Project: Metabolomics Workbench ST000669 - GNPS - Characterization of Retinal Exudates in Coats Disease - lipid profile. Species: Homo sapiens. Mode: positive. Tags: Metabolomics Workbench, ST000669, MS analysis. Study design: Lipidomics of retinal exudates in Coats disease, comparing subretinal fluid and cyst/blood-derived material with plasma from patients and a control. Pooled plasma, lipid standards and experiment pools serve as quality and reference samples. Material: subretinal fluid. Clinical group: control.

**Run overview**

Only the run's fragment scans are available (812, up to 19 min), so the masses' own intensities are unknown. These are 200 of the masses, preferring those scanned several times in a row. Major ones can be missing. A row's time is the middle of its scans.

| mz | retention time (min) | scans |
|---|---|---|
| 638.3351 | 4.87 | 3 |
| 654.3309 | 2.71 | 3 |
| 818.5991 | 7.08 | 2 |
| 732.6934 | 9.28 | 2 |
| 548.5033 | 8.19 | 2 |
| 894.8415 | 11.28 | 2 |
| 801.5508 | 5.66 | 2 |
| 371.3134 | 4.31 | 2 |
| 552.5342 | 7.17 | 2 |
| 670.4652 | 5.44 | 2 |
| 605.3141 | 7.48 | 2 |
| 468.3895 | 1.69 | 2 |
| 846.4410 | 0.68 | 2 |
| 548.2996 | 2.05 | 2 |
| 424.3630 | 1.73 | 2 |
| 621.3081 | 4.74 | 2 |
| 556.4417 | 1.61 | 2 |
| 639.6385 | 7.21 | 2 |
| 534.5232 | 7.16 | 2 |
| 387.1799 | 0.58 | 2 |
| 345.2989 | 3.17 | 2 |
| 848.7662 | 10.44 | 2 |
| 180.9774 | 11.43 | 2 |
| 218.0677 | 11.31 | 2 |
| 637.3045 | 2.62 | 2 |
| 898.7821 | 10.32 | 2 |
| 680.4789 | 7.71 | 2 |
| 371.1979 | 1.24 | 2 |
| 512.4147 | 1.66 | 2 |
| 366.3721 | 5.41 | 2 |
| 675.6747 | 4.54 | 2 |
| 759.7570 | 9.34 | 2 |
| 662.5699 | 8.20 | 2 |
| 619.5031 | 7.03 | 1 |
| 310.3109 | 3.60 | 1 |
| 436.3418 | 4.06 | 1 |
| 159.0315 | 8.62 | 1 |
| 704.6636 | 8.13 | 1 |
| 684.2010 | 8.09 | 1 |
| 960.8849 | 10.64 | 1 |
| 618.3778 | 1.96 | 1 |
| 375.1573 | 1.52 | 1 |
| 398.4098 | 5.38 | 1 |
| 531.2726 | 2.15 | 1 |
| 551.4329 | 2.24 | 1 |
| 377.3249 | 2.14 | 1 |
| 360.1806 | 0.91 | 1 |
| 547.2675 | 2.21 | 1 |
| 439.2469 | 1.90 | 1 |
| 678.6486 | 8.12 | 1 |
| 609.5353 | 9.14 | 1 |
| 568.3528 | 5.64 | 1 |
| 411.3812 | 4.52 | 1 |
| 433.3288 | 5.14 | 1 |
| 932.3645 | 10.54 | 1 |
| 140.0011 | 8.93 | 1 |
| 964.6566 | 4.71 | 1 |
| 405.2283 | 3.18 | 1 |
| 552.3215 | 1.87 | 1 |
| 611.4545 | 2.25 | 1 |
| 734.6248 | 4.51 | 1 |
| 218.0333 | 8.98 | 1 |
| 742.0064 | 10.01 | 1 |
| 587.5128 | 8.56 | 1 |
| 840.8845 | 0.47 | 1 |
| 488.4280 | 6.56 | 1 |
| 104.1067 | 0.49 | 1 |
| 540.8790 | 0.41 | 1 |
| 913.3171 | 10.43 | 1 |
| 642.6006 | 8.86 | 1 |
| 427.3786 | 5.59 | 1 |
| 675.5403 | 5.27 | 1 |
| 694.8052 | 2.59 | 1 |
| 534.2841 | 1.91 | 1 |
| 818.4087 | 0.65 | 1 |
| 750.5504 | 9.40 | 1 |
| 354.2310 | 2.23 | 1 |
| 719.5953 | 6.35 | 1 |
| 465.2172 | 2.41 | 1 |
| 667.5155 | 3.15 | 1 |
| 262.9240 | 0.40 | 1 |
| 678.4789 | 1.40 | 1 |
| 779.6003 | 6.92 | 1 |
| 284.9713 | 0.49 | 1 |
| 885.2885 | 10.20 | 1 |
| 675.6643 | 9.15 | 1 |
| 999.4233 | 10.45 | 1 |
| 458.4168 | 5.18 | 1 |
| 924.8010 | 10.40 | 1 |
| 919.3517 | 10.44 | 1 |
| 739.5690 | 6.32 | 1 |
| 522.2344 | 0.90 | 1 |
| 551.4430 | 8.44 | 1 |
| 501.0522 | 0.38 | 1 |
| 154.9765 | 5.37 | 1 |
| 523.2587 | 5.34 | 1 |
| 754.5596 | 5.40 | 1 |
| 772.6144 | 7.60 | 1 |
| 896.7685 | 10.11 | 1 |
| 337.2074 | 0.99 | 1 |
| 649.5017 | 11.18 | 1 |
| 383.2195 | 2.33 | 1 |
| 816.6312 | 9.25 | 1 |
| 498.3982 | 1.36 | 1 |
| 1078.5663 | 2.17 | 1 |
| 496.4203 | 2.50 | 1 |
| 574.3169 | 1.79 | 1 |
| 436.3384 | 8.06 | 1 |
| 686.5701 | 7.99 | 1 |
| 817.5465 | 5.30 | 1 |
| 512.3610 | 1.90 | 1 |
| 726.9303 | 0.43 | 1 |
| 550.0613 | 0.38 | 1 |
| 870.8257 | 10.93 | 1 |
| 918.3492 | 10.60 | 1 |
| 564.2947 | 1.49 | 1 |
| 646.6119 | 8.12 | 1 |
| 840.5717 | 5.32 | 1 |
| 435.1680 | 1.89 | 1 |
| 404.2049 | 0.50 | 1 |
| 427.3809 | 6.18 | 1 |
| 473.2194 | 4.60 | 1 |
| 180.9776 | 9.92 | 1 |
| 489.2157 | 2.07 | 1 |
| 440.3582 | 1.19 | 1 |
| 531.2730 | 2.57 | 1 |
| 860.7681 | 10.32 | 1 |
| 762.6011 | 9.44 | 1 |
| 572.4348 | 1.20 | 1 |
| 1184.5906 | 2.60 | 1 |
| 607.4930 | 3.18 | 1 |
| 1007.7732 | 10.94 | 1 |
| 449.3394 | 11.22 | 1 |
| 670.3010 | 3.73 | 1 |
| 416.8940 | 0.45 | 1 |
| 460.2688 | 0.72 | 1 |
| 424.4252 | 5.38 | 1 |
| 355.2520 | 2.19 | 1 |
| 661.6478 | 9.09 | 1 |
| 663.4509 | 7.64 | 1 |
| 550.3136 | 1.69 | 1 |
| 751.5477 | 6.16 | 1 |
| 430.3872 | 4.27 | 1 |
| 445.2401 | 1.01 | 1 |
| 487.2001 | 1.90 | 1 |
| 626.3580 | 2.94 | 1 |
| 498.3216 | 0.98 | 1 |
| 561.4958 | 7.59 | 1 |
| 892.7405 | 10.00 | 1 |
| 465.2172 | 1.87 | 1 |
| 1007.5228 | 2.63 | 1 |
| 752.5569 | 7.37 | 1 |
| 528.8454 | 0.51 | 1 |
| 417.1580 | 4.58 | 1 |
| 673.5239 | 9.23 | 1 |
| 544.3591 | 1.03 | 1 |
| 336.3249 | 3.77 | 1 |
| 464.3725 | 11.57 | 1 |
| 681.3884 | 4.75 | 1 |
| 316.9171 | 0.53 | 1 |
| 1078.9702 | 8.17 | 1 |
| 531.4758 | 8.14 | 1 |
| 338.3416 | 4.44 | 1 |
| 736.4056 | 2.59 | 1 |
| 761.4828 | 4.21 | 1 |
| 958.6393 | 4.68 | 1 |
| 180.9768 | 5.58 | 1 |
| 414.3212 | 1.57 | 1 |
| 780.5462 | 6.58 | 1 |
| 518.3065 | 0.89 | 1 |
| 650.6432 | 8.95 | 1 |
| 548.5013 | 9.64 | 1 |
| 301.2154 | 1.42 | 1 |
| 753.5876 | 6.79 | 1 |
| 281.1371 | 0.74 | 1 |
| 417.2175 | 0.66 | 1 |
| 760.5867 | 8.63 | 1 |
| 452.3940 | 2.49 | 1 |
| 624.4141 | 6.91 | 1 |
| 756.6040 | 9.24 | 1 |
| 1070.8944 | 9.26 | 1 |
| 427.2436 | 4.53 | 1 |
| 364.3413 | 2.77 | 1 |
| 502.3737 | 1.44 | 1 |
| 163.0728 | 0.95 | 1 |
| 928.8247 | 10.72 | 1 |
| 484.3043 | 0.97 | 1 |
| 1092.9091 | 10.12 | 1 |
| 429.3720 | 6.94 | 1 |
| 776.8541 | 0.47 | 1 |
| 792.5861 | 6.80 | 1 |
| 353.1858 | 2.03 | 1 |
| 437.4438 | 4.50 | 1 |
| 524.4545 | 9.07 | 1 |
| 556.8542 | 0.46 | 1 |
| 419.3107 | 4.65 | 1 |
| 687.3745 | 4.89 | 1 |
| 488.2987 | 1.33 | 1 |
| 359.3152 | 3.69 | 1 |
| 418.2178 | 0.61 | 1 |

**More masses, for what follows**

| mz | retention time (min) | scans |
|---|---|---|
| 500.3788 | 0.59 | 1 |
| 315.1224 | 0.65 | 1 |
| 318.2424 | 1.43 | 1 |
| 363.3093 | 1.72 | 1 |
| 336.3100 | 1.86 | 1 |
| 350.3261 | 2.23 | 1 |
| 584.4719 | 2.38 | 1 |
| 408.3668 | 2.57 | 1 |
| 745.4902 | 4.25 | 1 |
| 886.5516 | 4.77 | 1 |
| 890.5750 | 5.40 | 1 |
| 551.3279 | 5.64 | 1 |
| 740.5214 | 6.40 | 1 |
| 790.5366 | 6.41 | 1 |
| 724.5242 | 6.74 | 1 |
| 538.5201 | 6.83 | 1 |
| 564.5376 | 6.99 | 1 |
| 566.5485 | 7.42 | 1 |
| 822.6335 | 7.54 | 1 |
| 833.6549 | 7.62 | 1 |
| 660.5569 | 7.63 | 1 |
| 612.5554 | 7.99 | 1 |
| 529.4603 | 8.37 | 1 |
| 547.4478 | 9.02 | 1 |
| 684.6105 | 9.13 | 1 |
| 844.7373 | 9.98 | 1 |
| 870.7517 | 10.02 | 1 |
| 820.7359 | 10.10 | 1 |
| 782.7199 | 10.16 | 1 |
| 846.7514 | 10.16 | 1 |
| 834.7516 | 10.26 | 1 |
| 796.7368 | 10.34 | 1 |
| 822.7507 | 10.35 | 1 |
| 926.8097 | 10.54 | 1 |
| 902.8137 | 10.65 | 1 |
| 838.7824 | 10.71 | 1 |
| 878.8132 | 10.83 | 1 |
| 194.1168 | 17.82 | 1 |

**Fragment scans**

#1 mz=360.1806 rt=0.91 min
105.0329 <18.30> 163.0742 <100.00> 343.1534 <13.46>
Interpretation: Precursor loses NH3 to 343.1534. Peaks explained: 343.1534 C20H23O5+, 163.0742 C10H11O2+, 105.0329 C7H5O+. Tentatively Di(propylene glycol) dibenzoate, CC(COCC(C)OC(=O)c1ccccc1)OC(=O)c1ccccc1 or a related isomer (C20H22O5, [M+NH4]+).
Candidates for C20H22O5 [M+NH4]+, with the chance of each:
  Di(propylene glycol) dibenzoate, CC(COCC(C)OC(=O)c1ccccc1)OC(=O)c1ccccc1: 40%
  3-(3-benzoyloxypropoxy)propyl benzoate, O=C(OCCCOCCCOC(=O)c1ccccc1)c1ccccc1: 8%
  2-(2-benzoyloxypropoxy)propyl benzoate, CC(COC(=O)c1ccccc1)OCC(C)OC(=O)c1ccccc1: 4%
  2-(1-benzoyloxypropan-2-yloxy)propyl benzoate, CC(COC(=O)c1ccccc1)OC(C)COC(=O)c1ccccc1: 3%
  other: 45%

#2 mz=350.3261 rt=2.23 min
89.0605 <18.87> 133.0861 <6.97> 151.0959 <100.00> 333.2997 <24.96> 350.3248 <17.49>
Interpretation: Precursor loses NH3 to 333.2997. Tentatively 2-[2-(2-tridecoxyethoxy)ethoxy]ethanol, CCCCCCCCCCCCCOCCOCCOCCO or a related isomer (C19H40O4, [M+NH4]+).

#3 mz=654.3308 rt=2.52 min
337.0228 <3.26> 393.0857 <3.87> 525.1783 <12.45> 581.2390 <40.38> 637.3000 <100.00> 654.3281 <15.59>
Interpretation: Assigned product ions: 637.3000 C33H51O8P2+, 581.2390 C29H43O8P2+. Tentatively CC(C)(C)c1ccc(OP2(=O)OCC3(CO2)COP(=O)(Oc2ccc(C(C)(C)C)cc2C(C)(C)C)OC3)c(C(C)(C)C)c1 (C33H50O8P2, [M+NH4]+).
Candidates for C33H50O8P2 [M+NH4]+, with the chance of each:
  CC(C)(C)c1ccc(OP2(=O)OCC3(CO2)COP(=O)(Oc2ccc(C(C)(C)C)cc2C(C)(C)C)OC3)c(C(C)(C)C)c1: 63%
  other: 37%

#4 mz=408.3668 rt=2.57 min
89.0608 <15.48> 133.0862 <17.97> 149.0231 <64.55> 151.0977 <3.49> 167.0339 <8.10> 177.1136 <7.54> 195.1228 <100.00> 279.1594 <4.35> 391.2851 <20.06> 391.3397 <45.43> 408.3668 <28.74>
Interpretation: Precursor loses NH3 to 391.3397. Peaks explained: 391.3397 C22H47O5+, 195.1228 C8H19O5+. Tentatively 2-[2-[2-(2-tetradecoxyethoxy)ethoxy]ethoxy]ethanol, CCCCCCCCCCCCCCOCCOCCOCCOCCO or a related isomer (C22H46O5, [M+NH4]+).

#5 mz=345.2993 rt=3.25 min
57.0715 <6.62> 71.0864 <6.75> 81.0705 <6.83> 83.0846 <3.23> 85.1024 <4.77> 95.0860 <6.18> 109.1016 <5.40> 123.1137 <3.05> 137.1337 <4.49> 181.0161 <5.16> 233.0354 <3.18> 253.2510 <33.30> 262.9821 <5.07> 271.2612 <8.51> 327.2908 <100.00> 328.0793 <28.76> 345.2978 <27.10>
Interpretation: Assigned ions: 327.2908 C20H39O3+, 253.2510 C17H33O+. A weak lead: MG 17:0, C20H40O4, [M+H]+.

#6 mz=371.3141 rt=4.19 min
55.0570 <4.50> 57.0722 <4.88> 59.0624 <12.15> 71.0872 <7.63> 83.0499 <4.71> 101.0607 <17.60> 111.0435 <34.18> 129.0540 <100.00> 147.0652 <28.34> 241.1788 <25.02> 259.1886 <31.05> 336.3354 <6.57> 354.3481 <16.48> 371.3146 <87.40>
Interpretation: Peaks explained: 259.1886 C14H27O4+, 147.0652 C6H11O4+, 129.0540 C6H9O3+, 111.0435 C6H7O2+. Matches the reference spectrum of Di(2-ethylhexyl) adipate. Formula C22H42O4, ion [M+H]+, structure CCCCC(CC)COC(=O)CCCCC(=O)OCC(CC)CCCC.

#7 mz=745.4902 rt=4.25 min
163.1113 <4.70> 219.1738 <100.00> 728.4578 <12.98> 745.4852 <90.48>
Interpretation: Fragments: 728.4578 C44H62N3O6+, 219.1738 C15H23O+, 163.1113 C11H15O+. Tentatively CC(C)(C)c1cc(Cn2c(=O)n(Cc3cc(C(C)(C)C)c(O)c(C(C)(C)C)c3)c(=O)n(Cc3cc(C(C)(C)C)c(O)c(C(C)(C)C)c3)c2=O)ccc1O (C44H61N3O6, [M+NH4]+). Class: Benzene and substituted derivatives.
Candidates for C44H61N3O6 [M+NH4]+, with the chance of each:
  CC(C)(C)c1cc(Cn2c(=O)n(Cc3cc(C(C)(C)C)c(O)c(C(C)(C)C)c3)c(=O)n(Cc3cc(C(C)(C)C)c(O)c(C(C)(C)C)c3)c2=O)ccc1O: 67%
  other: 33%

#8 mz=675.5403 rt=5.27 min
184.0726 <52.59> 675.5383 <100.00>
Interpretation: [M+H]+ of SM 32:1;O2, C37H75N2O6P.

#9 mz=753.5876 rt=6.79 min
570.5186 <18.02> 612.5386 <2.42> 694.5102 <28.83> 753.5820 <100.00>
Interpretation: [M+Na]+ of SM 36:1;O2, C41H83N2O6P.

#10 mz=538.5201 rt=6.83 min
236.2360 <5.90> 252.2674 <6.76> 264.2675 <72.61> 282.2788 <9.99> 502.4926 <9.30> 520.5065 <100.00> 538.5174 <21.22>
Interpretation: Assigned product ions: 520.5065 C34H66NO2+, 282.2788 C18H36NO+, 264.2675 C18H34N+, 252.2674 C17H34N+, 236.2360 C16H30N+. The fragments point to ceramide: Cer 18:1;O2/16:0, C34H67NO3, [M+H]+.

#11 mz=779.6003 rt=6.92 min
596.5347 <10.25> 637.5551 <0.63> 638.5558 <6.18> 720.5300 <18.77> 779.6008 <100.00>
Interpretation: [M+Na]+ of SM 38:2;O2, C43H85N2O6P.

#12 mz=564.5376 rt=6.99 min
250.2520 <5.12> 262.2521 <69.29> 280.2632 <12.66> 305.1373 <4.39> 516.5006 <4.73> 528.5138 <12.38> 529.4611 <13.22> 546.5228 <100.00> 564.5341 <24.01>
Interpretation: Fragments: 546.5228 C36H68NO2+, 528.5138 C36H66NO+, 280.2632 C18H34NO+, 262.2521 C18H32N+, 250.2520 C17H32N+. A weak lead: Cer 36:2;O2, C36H69NO3, [M+H]+.

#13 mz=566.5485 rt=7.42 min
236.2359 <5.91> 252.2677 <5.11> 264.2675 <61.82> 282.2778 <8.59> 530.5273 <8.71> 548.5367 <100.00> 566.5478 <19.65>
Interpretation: Assigned product ions: 548.5367 C36H70NO2+, 264.2675 C18H34N+. Level 3: Cer 18:1;O2/18:0 | C36H71NO3 | [M+H]+.

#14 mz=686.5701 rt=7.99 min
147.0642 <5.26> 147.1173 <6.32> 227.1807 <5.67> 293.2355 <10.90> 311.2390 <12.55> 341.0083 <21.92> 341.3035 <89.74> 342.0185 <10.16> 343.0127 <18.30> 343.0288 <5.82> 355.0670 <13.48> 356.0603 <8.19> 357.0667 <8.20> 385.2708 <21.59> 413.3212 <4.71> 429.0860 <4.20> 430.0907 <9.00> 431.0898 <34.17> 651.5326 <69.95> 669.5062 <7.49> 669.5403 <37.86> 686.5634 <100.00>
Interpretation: Peaks explained: 651.5326 C43H71O4+, 341.3035 C21H41O3+. diacylglycerol; DG 18:0_22:6; C43H72O5; [M+NH4]+.

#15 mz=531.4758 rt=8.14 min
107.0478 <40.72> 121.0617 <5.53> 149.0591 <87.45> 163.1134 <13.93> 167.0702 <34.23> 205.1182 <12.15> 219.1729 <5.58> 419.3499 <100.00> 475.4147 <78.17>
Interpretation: Precursor loses C4H8 to 475.4147. Peaks explained: 475.4147 C31H55O3+, 419.3499 C27H47O3+, 167.0702 C9H11O3+, 149.0591 C9H9O2+. [M+H]+ of C35H62O3; probably Irganox 1076, CCCCCCCCCCCCCCCCCCOC(=O)CCc1cc(C(C)(C)C)c(O)c(C(C)(C)C)c1 or a near isomer.

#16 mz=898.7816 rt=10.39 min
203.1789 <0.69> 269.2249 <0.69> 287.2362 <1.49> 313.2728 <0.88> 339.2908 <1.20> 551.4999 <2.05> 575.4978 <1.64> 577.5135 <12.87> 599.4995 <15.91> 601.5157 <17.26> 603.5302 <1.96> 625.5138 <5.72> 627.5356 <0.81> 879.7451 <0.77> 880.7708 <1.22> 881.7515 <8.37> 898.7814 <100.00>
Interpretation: Assigned ions: 881.7515 C57H101O6+, 625.5138 C41H69O4+, 601.5157 C39H69O4+, 599.4995 C39H67O4+. triacylglycerol; TG 54:5; C57H100O6; [M+NH4]+. Sum composition; the individual chains are not resolved.

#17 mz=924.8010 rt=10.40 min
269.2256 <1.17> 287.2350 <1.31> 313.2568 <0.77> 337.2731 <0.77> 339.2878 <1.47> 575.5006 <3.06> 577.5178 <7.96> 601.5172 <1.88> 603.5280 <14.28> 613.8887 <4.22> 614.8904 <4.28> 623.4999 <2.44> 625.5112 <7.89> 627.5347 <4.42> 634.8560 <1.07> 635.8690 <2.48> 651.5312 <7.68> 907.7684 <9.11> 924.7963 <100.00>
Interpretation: Assigned product ions: 907.7684 C59H103O6+, 577.5178 C37H69O4+. Level 3: TG 56:6 | C59H102O6 | [M+NH4]+.

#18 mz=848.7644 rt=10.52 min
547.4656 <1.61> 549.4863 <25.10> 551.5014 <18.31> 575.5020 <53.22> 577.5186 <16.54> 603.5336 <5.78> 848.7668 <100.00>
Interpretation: Peaks explained: 575.5020 C37H67O4+, 549.4863 C35H65O4+. Level 3: TG 50:2 | C53H98O6 | [M+NH4]+.

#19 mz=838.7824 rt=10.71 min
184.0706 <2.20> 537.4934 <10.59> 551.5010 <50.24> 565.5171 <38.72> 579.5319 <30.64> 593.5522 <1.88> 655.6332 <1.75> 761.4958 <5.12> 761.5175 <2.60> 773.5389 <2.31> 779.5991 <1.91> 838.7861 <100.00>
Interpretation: Fragments: 579.5319 C37H71O4+, 565.5171 C36H69O4+, 551.5010 C35H67O4+. triacylglycerol; TG 49:0; C52H100O6; [M+NH4]+.

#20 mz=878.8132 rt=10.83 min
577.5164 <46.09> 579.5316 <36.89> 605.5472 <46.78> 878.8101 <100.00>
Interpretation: Assigned ions: 605.5472 C39H73O4+, 579.5316 C37H71O4+, 577.5164 C37H69O4+. Lipid: TG 52:1 (C55H104O6, [M+NH4]+).

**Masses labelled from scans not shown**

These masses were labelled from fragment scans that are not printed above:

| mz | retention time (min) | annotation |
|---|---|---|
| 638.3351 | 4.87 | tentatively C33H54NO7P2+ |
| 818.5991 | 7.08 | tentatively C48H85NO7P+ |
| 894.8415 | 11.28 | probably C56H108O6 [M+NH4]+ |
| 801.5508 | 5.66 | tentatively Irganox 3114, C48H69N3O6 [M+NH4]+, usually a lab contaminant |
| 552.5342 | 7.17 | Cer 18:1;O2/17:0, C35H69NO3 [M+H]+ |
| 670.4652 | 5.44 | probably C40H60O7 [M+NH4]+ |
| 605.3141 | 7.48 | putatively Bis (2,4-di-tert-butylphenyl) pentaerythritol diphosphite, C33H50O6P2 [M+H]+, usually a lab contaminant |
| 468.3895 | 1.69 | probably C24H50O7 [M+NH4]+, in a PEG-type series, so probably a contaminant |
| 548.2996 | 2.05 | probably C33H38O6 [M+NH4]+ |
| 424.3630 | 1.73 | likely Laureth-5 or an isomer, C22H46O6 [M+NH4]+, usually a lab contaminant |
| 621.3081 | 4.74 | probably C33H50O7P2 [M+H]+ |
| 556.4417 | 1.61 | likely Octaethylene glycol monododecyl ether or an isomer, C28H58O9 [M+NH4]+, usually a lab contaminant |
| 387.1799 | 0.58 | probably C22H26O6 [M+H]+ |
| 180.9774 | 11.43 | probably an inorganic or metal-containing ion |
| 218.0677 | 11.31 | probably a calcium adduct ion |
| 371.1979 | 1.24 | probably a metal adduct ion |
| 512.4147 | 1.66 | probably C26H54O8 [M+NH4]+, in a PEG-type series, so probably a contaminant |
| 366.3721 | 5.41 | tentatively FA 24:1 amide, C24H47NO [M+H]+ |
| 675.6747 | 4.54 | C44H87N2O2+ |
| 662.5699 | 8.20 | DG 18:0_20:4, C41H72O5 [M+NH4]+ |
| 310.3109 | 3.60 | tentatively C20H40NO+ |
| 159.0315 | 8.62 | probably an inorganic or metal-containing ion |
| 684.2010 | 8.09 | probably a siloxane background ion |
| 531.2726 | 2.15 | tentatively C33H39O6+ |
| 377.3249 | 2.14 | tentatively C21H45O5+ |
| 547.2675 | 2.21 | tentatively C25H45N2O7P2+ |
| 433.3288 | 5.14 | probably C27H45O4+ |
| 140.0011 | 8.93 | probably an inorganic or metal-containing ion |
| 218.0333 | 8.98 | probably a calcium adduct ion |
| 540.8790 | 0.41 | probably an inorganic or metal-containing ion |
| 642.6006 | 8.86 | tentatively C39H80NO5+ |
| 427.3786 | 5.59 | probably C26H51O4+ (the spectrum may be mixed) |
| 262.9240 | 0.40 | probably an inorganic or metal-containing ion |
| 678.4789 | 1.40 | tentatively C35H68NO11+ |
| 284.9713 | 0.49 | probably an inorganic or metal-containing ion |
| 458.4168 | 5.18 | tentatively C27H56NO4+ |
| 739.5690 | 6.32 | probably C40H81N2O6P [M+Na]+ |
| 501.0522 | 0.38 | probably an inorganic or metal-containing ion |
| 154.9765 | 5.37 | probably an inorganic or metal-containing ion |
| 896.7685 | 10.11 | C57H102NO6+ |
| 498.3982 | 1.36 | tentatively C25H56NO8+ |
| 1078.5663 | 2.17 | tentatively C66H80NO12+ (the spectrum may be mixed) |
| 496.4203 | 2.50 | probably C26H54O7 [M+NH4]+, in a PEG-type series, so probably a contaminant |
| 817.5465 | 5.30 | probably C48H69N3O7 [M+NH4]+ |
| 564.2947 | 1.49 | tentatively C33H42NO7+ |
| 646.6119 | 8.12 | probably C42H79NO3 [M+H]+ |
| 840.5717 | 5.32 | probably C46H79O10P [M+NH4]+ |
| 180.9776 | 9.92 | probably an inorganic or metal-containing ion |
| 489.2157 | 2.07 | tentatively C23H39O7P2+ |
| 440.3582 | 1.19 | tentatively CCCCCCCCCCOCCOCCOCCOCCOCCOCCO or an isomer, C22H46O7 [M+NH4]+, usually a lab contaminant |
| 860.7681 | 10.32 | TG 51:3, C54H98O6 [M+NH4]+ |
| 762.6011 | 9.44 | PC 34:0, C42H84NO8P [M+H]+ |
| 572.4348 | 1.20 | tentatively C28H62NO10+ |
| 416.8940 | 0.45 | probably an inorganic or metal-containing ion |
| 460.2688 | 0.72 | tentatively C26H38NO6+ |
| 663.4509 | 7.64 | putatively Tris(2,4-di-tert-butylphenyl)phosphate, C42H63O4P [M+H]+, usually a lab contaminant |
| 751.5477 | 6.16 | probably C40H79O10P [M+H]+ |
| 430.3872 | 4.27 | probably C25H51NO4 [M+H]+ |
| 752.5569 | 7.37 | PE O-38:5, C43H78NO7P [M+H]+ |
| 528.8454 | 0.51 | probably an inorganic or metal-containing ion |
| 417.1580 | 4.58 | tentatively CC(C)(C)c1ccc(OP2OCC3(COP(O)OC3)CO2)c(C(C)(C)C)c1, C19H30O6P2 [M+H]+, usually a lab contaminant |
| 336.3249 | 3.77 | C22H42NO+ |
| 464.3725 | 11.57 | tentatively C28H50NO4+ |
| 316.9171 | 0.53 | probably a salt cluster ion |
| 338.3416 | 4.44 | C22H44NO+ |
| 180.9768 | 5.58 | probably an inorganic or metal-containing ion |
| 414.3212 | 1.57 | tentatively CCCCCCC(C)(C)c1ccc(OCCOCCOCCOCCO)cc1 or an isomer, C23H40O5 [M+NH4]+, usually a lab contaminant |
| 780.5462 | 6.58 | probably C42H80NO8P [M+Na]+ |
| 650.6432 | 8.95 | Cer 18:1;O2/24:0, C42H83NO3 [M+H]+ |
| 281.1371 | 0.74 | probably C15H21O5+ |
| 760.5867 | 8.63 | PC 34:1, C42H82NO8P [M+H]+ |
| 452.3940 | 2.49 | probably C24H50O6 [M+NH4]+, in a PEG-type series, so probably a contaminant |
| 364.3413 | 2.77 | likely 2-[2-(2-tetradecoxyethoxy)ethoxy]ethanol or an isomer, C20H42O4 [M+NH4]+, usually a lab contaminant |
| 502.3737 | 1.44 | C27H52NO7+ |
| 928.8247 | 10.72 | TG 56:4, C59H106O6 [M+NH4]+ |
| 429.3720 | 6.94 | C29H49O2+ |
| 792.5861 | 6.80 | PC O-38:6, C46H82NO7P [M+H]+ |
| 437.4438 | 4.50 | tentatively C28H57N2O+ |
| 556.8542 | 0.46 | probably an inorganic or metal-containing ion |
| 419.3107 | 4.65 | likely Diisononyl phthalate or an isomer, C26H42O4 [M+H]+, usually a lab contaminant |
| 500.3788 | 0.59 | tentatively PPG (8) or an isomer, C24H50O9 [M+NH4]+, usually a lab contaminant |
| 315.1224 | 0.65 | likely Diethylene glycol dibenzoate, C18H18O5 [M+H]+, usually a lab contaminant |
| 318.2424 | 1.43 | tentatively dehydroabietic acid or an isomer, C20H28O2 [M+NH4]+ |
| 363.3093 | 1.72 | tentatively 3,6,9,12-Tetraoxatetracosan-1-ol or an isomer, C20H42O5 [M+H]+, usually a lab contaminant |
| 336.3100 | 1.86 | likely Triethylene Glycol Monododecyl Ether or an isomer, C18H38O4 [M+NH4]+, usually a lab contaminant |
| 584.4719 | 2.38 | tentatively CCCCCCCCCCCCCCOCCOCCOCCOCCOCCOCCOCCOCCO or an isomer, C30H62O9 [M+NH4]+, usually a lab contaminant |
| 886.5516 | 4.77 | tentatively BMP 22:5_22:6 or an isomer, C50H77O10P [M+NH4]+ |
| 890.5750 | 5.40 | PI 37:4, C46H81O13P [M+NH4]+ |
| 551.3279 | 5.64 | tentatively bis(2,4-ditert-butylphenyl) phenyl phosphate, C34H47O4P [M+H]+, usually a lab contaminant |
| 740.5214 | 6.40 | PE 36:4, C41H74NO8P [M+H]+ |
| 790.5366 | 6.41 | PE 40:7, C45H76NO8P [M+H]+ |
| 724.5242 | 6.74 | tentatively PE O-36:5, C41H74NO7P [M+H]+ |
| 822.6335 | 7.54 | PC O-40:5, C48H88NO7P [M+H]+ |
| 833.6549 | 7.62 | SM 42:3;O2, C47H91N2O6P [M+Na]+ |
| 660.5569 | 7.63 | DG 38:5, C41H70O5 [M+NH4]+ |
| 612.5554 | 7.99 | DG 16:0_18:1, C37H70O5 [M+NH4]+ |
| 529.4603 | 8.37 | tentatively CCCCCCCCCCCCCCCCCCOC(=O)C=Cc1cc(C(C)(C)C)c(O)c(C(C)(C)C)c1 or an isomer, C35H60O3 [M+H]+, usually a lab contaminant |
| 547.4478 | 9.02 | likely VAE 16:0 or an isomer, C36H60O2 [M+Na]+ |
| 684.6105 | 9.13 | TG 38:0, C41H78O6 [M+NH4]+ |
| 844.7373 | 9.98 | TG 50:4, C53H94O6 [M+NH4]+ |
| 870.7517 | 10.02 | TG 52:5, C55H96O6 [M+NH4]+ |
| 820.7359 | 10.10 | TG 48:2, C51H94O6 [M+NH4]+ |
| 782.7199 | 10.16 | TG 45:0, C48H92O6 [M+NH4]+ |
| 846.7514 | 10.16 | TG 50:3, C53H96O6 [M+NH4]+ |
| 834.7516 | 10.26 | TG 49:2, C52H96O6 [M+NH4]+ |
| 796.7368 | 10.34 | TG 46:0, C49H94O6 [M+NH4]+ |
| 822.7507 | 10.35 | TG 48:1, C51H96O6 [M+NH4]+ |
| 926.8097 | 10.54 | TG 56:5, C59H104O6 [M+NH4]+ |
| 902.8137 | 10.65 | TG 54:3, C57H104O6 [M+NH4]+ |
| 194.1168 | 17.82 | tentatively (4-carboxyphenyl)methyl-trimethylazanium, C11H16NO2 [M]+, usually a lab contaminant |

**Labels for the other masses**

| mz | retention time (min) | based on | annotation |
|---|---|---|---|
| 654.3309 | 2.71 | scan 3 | tentatively CC(C)(C)c1ccc(OP2(=O)OCC3(CO2)COP(=O)(Oc2ccc(C(C)(C)C)cc2C(C)(C)C)OC3)c(C(C)(C)C)c1, C33H50O8P2 [M+NH4]+, usually a lab contaminant |
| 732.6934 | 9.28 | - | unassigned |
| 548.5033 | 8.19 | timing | probably [M+NH4]+ of the molecule that gives 531.4758 (likely Irganox 1076 or an isomer), usually a lab contaminant |
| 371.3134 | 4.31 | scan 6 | putatively Di(2-ethylhexyl) adipate, C22H42O4 [M+H]+, usually a lab contaminant |
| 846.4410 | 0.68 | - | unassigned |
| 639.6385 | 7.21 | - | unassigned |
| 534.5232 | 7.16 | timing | probably [M+H-H2O]+ of the molecule that gives 552.5342 (Cer 18:1;O2/17:0) |
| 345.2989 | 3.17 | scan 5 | tentatively MG 17:0, C20H40O4 [M+H]+ |
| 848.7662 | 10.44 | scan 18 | TG 50:2, C53H98O6 [M+NH4]+ |
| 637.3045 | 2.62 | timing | probably [M+H]+ of the molecule that gives 654.3309 (C33H50O8P2), usually a lab contaminant |
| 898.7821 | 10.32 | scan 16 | TG 54:5, C57H100O6 [M+NH4]+ |
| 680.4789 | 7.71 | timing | probably [M+NH4]+ of the molecule that gives 663.4509 (putatively Tris(2,4-di-tert-butylphenyl)phosphate), usually a lab contaminant |
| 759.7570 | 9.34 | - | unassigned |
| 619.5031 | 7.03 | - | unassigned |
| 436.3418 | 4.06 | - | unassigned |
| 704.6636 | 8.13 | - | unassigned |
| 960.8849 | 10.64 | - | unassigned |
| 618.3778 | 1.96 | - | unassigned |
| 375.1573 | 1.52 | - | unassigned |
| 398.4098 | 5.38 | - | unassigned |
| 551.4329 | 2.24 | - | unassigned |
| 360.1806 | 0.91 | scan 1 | tentatively Di(propylene glycol) dibenzoate or an isomer, C20H22O5 [M+NH4]+, usually a lab contaminant |
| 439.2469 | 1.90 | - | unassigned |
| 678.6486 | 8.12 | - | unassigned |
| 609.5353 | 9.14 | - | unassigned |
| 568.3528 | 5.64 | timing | probably [M+NH4]+ of the molecule that gives 551.3279 (tentatively bis(2,4-ditert-butylphenyl) phenyl phosphate), usually a lab contaminant |
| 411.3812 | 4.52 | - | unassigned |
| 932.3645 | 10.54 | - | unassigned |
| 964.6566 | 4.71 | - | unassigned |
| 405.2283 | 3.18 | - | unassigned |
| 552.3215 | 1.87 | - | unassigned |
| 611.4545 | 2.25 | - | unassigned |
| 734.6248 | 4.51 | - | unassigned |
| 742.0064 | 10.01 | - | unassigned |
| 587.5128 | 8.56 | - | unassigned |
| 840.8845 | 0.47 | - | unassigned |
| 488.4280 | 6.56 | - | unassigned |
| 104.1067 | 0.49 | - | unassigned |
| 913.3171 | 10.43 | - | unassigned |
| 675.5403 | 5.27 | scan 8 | SM 32:1;O2, C37H75N2O6P [M+H]+ |
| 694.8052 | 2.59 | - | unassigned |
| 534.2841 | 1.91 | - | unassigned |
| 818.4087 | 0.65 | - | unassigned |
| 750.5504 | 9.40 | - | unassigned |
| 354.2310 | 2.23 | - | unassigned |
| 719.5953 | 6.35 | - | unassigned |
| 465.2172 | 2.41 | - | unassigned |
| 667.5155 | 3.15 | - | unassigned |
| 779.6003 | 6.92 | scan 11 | SM 38:2;O2, C43H85N2O6P [M+Na]+ |
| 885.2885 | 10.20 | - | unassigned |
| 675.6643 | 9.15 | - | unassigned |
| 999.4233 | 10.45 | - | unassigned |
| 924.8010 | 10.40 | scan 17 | TG 56:6, C59H102O6 [M+NH4]+ |
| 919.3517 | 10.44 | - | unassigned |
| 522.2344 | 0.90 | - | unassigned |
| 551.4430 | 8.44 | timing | probably [M+Na]+ of the molecule that gives 529.4603 (C35H60O3), usually a lab contaminant |
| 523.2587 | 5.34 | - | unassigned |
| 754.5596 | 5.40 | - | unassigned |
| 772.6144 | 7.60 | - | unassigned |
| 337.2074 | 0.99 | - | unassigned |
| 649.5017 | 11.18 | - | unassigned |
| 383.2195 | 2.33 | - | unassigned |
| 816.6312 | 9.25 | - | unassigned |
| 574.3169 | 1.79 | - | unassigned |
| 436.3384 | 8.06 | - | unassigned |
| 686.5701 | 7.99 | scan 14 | DG 18:0_22:6, C43H72O5 [M+NH4]+ |
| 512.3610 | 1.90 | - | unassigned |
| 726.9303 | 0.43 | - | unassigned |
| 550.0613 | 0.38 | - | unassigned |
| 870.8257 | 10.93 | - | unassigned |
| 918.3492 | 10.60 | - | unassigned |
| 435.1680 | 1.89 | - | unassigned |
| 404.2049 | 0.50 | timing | probably [M+NH4]+ of the molecule that gives 387.1799 (C22H26O6) |
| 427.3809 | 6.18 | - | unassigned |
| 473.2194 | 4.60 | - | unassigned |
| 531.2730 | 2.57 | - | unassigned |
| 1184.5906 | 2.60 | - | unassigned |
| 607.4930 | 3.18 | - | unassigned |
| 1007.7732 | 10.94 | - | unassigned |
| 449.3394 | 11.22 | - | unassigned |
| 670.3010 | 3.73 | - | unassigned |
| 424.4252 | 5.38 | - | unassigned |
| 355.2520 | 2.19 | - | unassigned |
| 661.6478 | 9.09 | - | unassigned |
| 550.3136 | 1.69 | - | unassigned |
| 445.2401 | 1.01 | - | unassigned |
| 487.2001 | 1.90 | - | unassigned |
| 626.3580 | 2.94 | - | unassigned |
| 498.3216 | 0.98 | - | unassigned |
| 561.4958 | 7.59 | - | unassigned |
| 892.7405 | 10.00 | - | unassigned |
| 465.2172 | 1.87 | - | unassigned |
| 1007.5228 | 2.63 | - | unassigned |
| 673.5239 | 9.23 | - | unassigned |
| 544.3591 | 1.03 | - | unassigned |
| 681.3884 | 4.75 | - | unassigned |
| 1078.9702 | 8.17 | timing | probably [2M+NH4]+ of the molecule that gives 531.4758 (likely Irganox 1076 or an isomer), usually a lab contaminant |
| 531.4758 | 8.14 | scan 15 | likely Irganox 1076 or an isomer, C35H62O3 [M+H]+, usually a lab contaminant |
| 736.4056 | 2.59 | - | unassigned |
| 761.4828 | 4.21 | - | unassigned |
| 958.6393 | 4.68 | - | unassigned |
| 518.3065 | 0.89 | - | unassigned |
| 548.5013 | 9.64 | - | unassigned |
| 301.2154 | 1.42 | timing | probably [M+H]+ of the molecule that gives 318.2424 (tentatively dehydroabietic acid or an isomer) |
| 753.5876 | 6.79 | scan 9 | SM 36:1;O2, C41H83N2O6P [M+Na]+ |
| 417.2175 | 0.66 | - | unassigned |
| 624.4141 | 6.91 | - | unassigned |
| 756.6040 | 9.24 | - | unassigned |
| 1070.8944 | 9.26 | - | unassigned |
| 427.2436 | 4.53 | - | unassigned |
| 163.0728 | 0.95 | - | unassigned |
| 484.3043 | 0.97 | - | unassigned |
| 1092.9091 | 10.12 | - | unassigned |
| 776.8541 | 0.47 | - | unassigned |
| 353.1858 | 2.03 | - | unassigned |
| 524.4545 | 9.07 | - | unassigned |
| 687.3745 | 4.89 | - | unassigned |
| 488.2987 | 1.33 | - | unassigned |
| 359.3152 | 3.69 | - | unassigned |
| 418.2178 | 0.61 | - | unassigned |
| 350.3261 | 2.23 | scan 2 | tentatively 2-[2-(2-tridecoxyethoxy)ethoxy]ethanol or an isomer, C19H40O4 [M+NH4]+, usually a lab contaminant |
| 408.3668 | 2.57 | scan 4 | tentatively 2-[2-[2-(2-tetradecoxyethoxy)ethoxy]ethoxy]ethanol or an isomer, C22H46O5 [M+NH4]+, usually a lab contaminant |
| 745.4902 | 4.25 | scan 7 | tentatively CC(C)(C)c1cc(Cn2c(=O)n(Cc3cc(C(C)(C)C)c(O)c(C(C)(C)C)c3)c(=O)n(Cc3cc(C(C)(C)C)c(O)c(C(C)(C)C)c3)c2=O)ccc1O, C44H61N3O6 [M+NH4]+, usually a lab contaminant |
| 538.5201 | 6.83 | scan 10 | Cer 18:1;O2/16:0, C34H67NO3 [M+H]+ |
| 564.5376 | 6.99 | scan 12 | tentatively Cer 36:2;O2, C36H69NO3 [M+H]+ |
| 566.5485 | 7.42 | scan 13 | Cer 18:1;O2/18:0, C36H71NO3 [M+H]+ |
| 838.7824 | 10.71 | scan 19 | TG 49:0, C52H100O6 [M+NH4]+ |
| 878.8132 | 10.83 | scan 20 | TG 52:1, C55H104O6 [M+NH4]+ |

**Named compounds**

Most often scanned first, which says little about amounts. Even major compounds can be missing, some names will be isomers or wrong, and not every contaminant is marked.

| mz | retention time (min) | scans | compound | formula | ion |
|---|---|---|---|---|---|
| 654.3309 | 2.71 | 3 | tentatively CC(C)(C)c1ccc(OP2(=O)OCC3(CO2)COP(=O)(Oc2ccc(C(C)(C)C)cc2C(C)(C)C)OC3)c(C(C)(C)C)c1, usually a lab contaminant | C33H50O8P2 | [M+NH4]+ |
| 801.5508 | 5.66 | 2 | tentatively Irganox 3114, usually a lab contaminant | C48H69N3O6 | [M+NH4]+ |
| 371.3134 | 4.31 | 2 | putatively Di(2-ethylhexyl) adipate, usually a lab contaminant | C22H42O4 | [M+H]+ |
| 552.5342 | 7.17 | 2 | Cer 18:1;O2/17:0 | C35H69NO3 | [M+H]+ |
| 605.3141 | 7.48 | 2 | putatively Bis (2,4-di-tert-butylphenyl) pentaerythritol diphosphite, usually a lab contaminant | C33H50O6P2 | [M+H]+ |
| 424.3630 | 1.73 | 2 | likely Laureth-5 or an isomer, usually a lab contaminant | C22H46O6 | [M+NH4]+ |
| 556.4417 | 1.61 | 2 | likely Octaethylene glycol monododecyl ether or an isomer, usually a lab contaminant | C28H58O9 | [M+NH4]+ |
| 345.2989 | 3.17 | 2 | tentatively MG 17:0 | C20H40O4 | [M+H]+ |
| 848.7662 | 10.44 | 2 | TG 50:2 | C53H98O6 | [M+NH4]+ |
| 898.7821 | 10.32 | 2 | TG 54:5 | C57H100O6 | [M+NH4]+ |
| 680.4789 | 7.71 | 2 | putatively Tris(2,4-di-tert-butylphenyl)phosphate, usually a lab contaminant | C42H63O4P | probably [M+NH4]+ |
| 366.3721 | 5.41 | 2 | tentatively FA 24:1 amide | C24H47NO | [M+H]+ |
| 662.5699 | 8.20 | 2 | DG 18:0_20:4 | C41H72O5 | [M+NH4]+ |
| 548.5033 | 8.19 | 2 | likely Irganox 1076 or an isomer, usually a lab contaminant | C35H62O3 | probably [M+NH4]+ |
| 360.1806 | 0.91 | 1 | tentatively Di(propylene glycol) dibenzoate or an isomer, usually a lab contaminant | C20H22O5 | [M+NH4]+ |
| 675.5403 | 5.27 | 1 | SM 32:1;O2 | C37H75N2O6P | [M+H]+ |
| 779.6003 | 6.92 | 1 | SM 38:2;O2 | C43H85N2O6P | [M+Na]+ |
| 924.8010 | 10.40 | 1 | TG 56:6 | C59H102O6 | [M+NH4]+ |
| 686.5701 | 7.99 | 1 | DG 18:0_22:6 | C43H72O5 | [M+NH4]+ |
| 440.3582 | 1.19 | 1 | tentatively CCCCCCCCCCOCCOCCOCCOCCOCCOCCO or an isomer, usually a lab contaminant | C22H46O7 | [M+NH4]+ |
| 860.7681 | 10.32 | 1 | TG 51:3 | C54H98O6 | [M+NH4]+ |
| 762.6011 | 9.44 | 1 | PC 34:0 | C42H84NO8P | [M+H]+ |
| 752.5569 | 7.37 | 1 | PE O-38:5 | C43H78NO7P | [M+H]+ |
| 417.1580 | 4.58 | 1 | tentatively CC(C)(C)c1ccc(OP2OCC3(COP(O)OC3)CO2)c(C(C)(C)C)c1, usually a lab contaminant | C19H30O6P2 | [M+H]+ |
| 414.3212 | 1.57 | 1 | tentatively CCCCCCC(C)(C)c1ccc(OCCOCCOCCOCCO)cc1 or an isomer, usually a lab contaminant | C23H40O5 | [M+NH4]+ |
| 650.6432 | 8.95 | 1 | Cer 18:1;O2/24:0 | C42H83NO3 | [M+H]+ |
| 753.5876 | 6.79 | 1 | SM 36:1;O2 | C41H83N2O6P | [M+Na]+ |
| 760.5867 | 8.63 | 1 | PC 34:1 | C42H82NO8P | [M+H]+ |
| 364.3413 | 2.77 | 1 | likely 2-[2-(2-tetradecoxyethoxy)ethoxy]ethanol or an isomer, usually a lab contaminant | C20H42O4 | [M+NH4]+ |
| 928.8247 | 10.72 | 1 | TG 56:4 | C59H106O6 | [M+NH4]+ |
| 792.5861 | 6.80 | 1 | PC O-38:6 | C46H82NO7P | [M+H]+ |
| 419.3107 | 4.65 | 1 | likely Diisononyl phthalate or an isomer, usually a lab contaminant | C26H42O4 | [M+H]+ |
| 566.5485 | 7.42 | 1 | Cer 18:1;O2/18:0 | C36H71NO3 | [M+H]+ |
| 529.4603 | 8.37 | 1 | tentatively CCCCCCCCCCCCCCCCCCOC(=O)C=Cc1cc(C(C)(C)C)c(O)c(C(C)(C)C)c1 or an isomer, usually a lab contaminant | C35H60O3 | [M+H]+ |
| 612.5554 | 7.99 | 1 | DG 16:0_18:1 | C37H70O5 | [M+NH4]+ |
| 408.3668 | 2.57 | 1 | tentatively 2-[2-[2-(2-tetradecoxyethoxy)ethoxy]ethoxy]ethanol or an isomer, usually a lab contaminant | C22H46O5 | [M+NH4]+ |
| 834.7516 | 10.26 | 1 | TG 49:2 | C52H96O6 | [M+NH4]+ |
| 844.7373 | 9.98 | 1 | TG 50:4 | C53H94O6 | [M+NH4]+ |
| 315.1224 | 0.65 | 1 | likely Diethylene glycol dibenzoate, usually a lab contaminant | C18H18O5 | [M+H]+ |
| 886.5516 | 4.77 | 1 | tentatively BMP 22:5_22:6 or an isomer | C50H77O10P | [M+NH4]+ |
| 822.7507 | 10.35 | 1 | TG 48:1 | C51H96O6 | [M+NH4]+ |
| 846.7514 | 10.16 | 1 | TG 50:3 | C53H96O6 | [M+NH4]+ |
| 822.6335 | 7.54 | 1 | PC O-40:5 | C48H88NO7P | [M+H]+ |
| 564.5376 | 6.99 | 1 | tentatively Cer 36:2;O2 | C36H69NO3 | [M+H]+ |
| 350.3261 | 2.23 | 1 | tentatively 2-[2-(2-tridecoxyethoxy)ethoxy]ethanol or an isomer, usually a lab contaminant | C19H40O4 | [M+NH4]+ |
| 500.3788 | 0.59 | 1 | tentatively PPG (8) or an isomer, usually a lab contaminant | C24H50O9 | [M+NH4]+ |
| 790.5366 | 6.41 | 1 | PE 40:7 | C45H76NO8P | [M+H]+ |
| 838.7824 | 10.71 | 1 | TG 49:0 | C52H100O6 | [M+NH4]+ |
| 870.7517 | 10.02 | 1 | TG 52:5 | C55H96O6 | [M+NH4]+ |
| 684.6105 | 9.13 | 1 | TG 38:0 | C41H78O6 | [M+NH4]+ |
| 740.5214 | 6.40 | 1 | PE 36:4 | C41H74NO8P | [M+H]+ |
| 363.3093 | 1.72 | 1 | tentatively 3,6,9,12-Tetraoxatetracosan-1-ol or an isomer, usually a lab contaminant | C20H42O5 | [M+H]+ |
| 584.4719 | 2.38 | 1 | tentatively CCCCCCCCCCCCCCOCCOCCOCCOCCOCCOCCOCCOCCO or an isomer, usually a lab contaminant | C30H62O9 | [M+NH4]+ |
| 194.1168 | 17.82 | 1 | tentatively (4-carboxyphenyl)methyl-trimethylazanium, usually a lab contaminant | C11H16NO2 | [M]+ |
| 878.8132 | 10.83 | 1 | TG 52:1 | C55H104O6 | [M+NH4]+ |
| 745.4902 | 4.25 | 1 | tentatively CC(C)(C)c1cc(Cn2c(=O)n(Cc3cc(C(C)(C)C)c(O)c(C(C)(C)C)c3)c(=O)n(Cc3cc(C(C)(C)C)c(O)c(C(C)(C)C)c3)c2=O)ccc1O, usually a lab contaminant | C44H61N3O6 | [M+NH4]+ |
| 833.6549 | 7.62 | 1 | SM 42:3;O2 | C47H91N2O6P | [M+Na]+ |
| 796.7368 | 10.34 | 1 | TG 46:0 | C49H94O6 | [M+NH4]+ |
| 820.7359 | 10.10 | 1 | TG 48:2 | C51H94O6 | [M+NH4]+ |
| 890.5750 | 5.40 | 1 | PI 37:4 | C46H81O13P | [M+NH4]+ |
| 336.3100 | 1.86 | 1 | likely Triethylene Glycol Monododecyl Ether or an isomer, usually a lab contaminant | C18H38O4 | [M+NH4]+ |
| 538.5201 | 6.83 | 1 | Cer 18:1;O2/16:0 | C34H67NO3 | [M+H]+ |
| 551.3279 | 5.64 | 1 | tentatively bis(2,4-ditert-butylphenyl) phenyl phosphate, usually a lab contaminant | C34H47O4P | [M+H]+ |
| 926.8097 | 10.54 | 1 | TG 56:5 | C59H104O6 | [M+NH4]+ |
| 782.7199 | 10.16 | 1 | TG 45:0 | C48H92O6 | [M+NH4]+ |
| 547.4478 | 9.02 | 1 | likely VAE 16:0 or an isomer | C36H60O2 | [M+Na]+ |
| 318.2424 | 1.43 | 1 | tentatively dehydroabietic acid or an isomer | C20H28O2 | [M+NH4]+ |
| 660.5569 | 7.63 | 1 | DG 38:5 | C41H70O5 | [M+NH4]+ |
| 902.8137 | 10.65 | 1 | TG 54:3 | C57H104O6 | [M+NH4]+ |
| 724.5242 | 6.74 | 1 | tentatively PE O-36:5 | C41H74NO7P | [M+H]+ |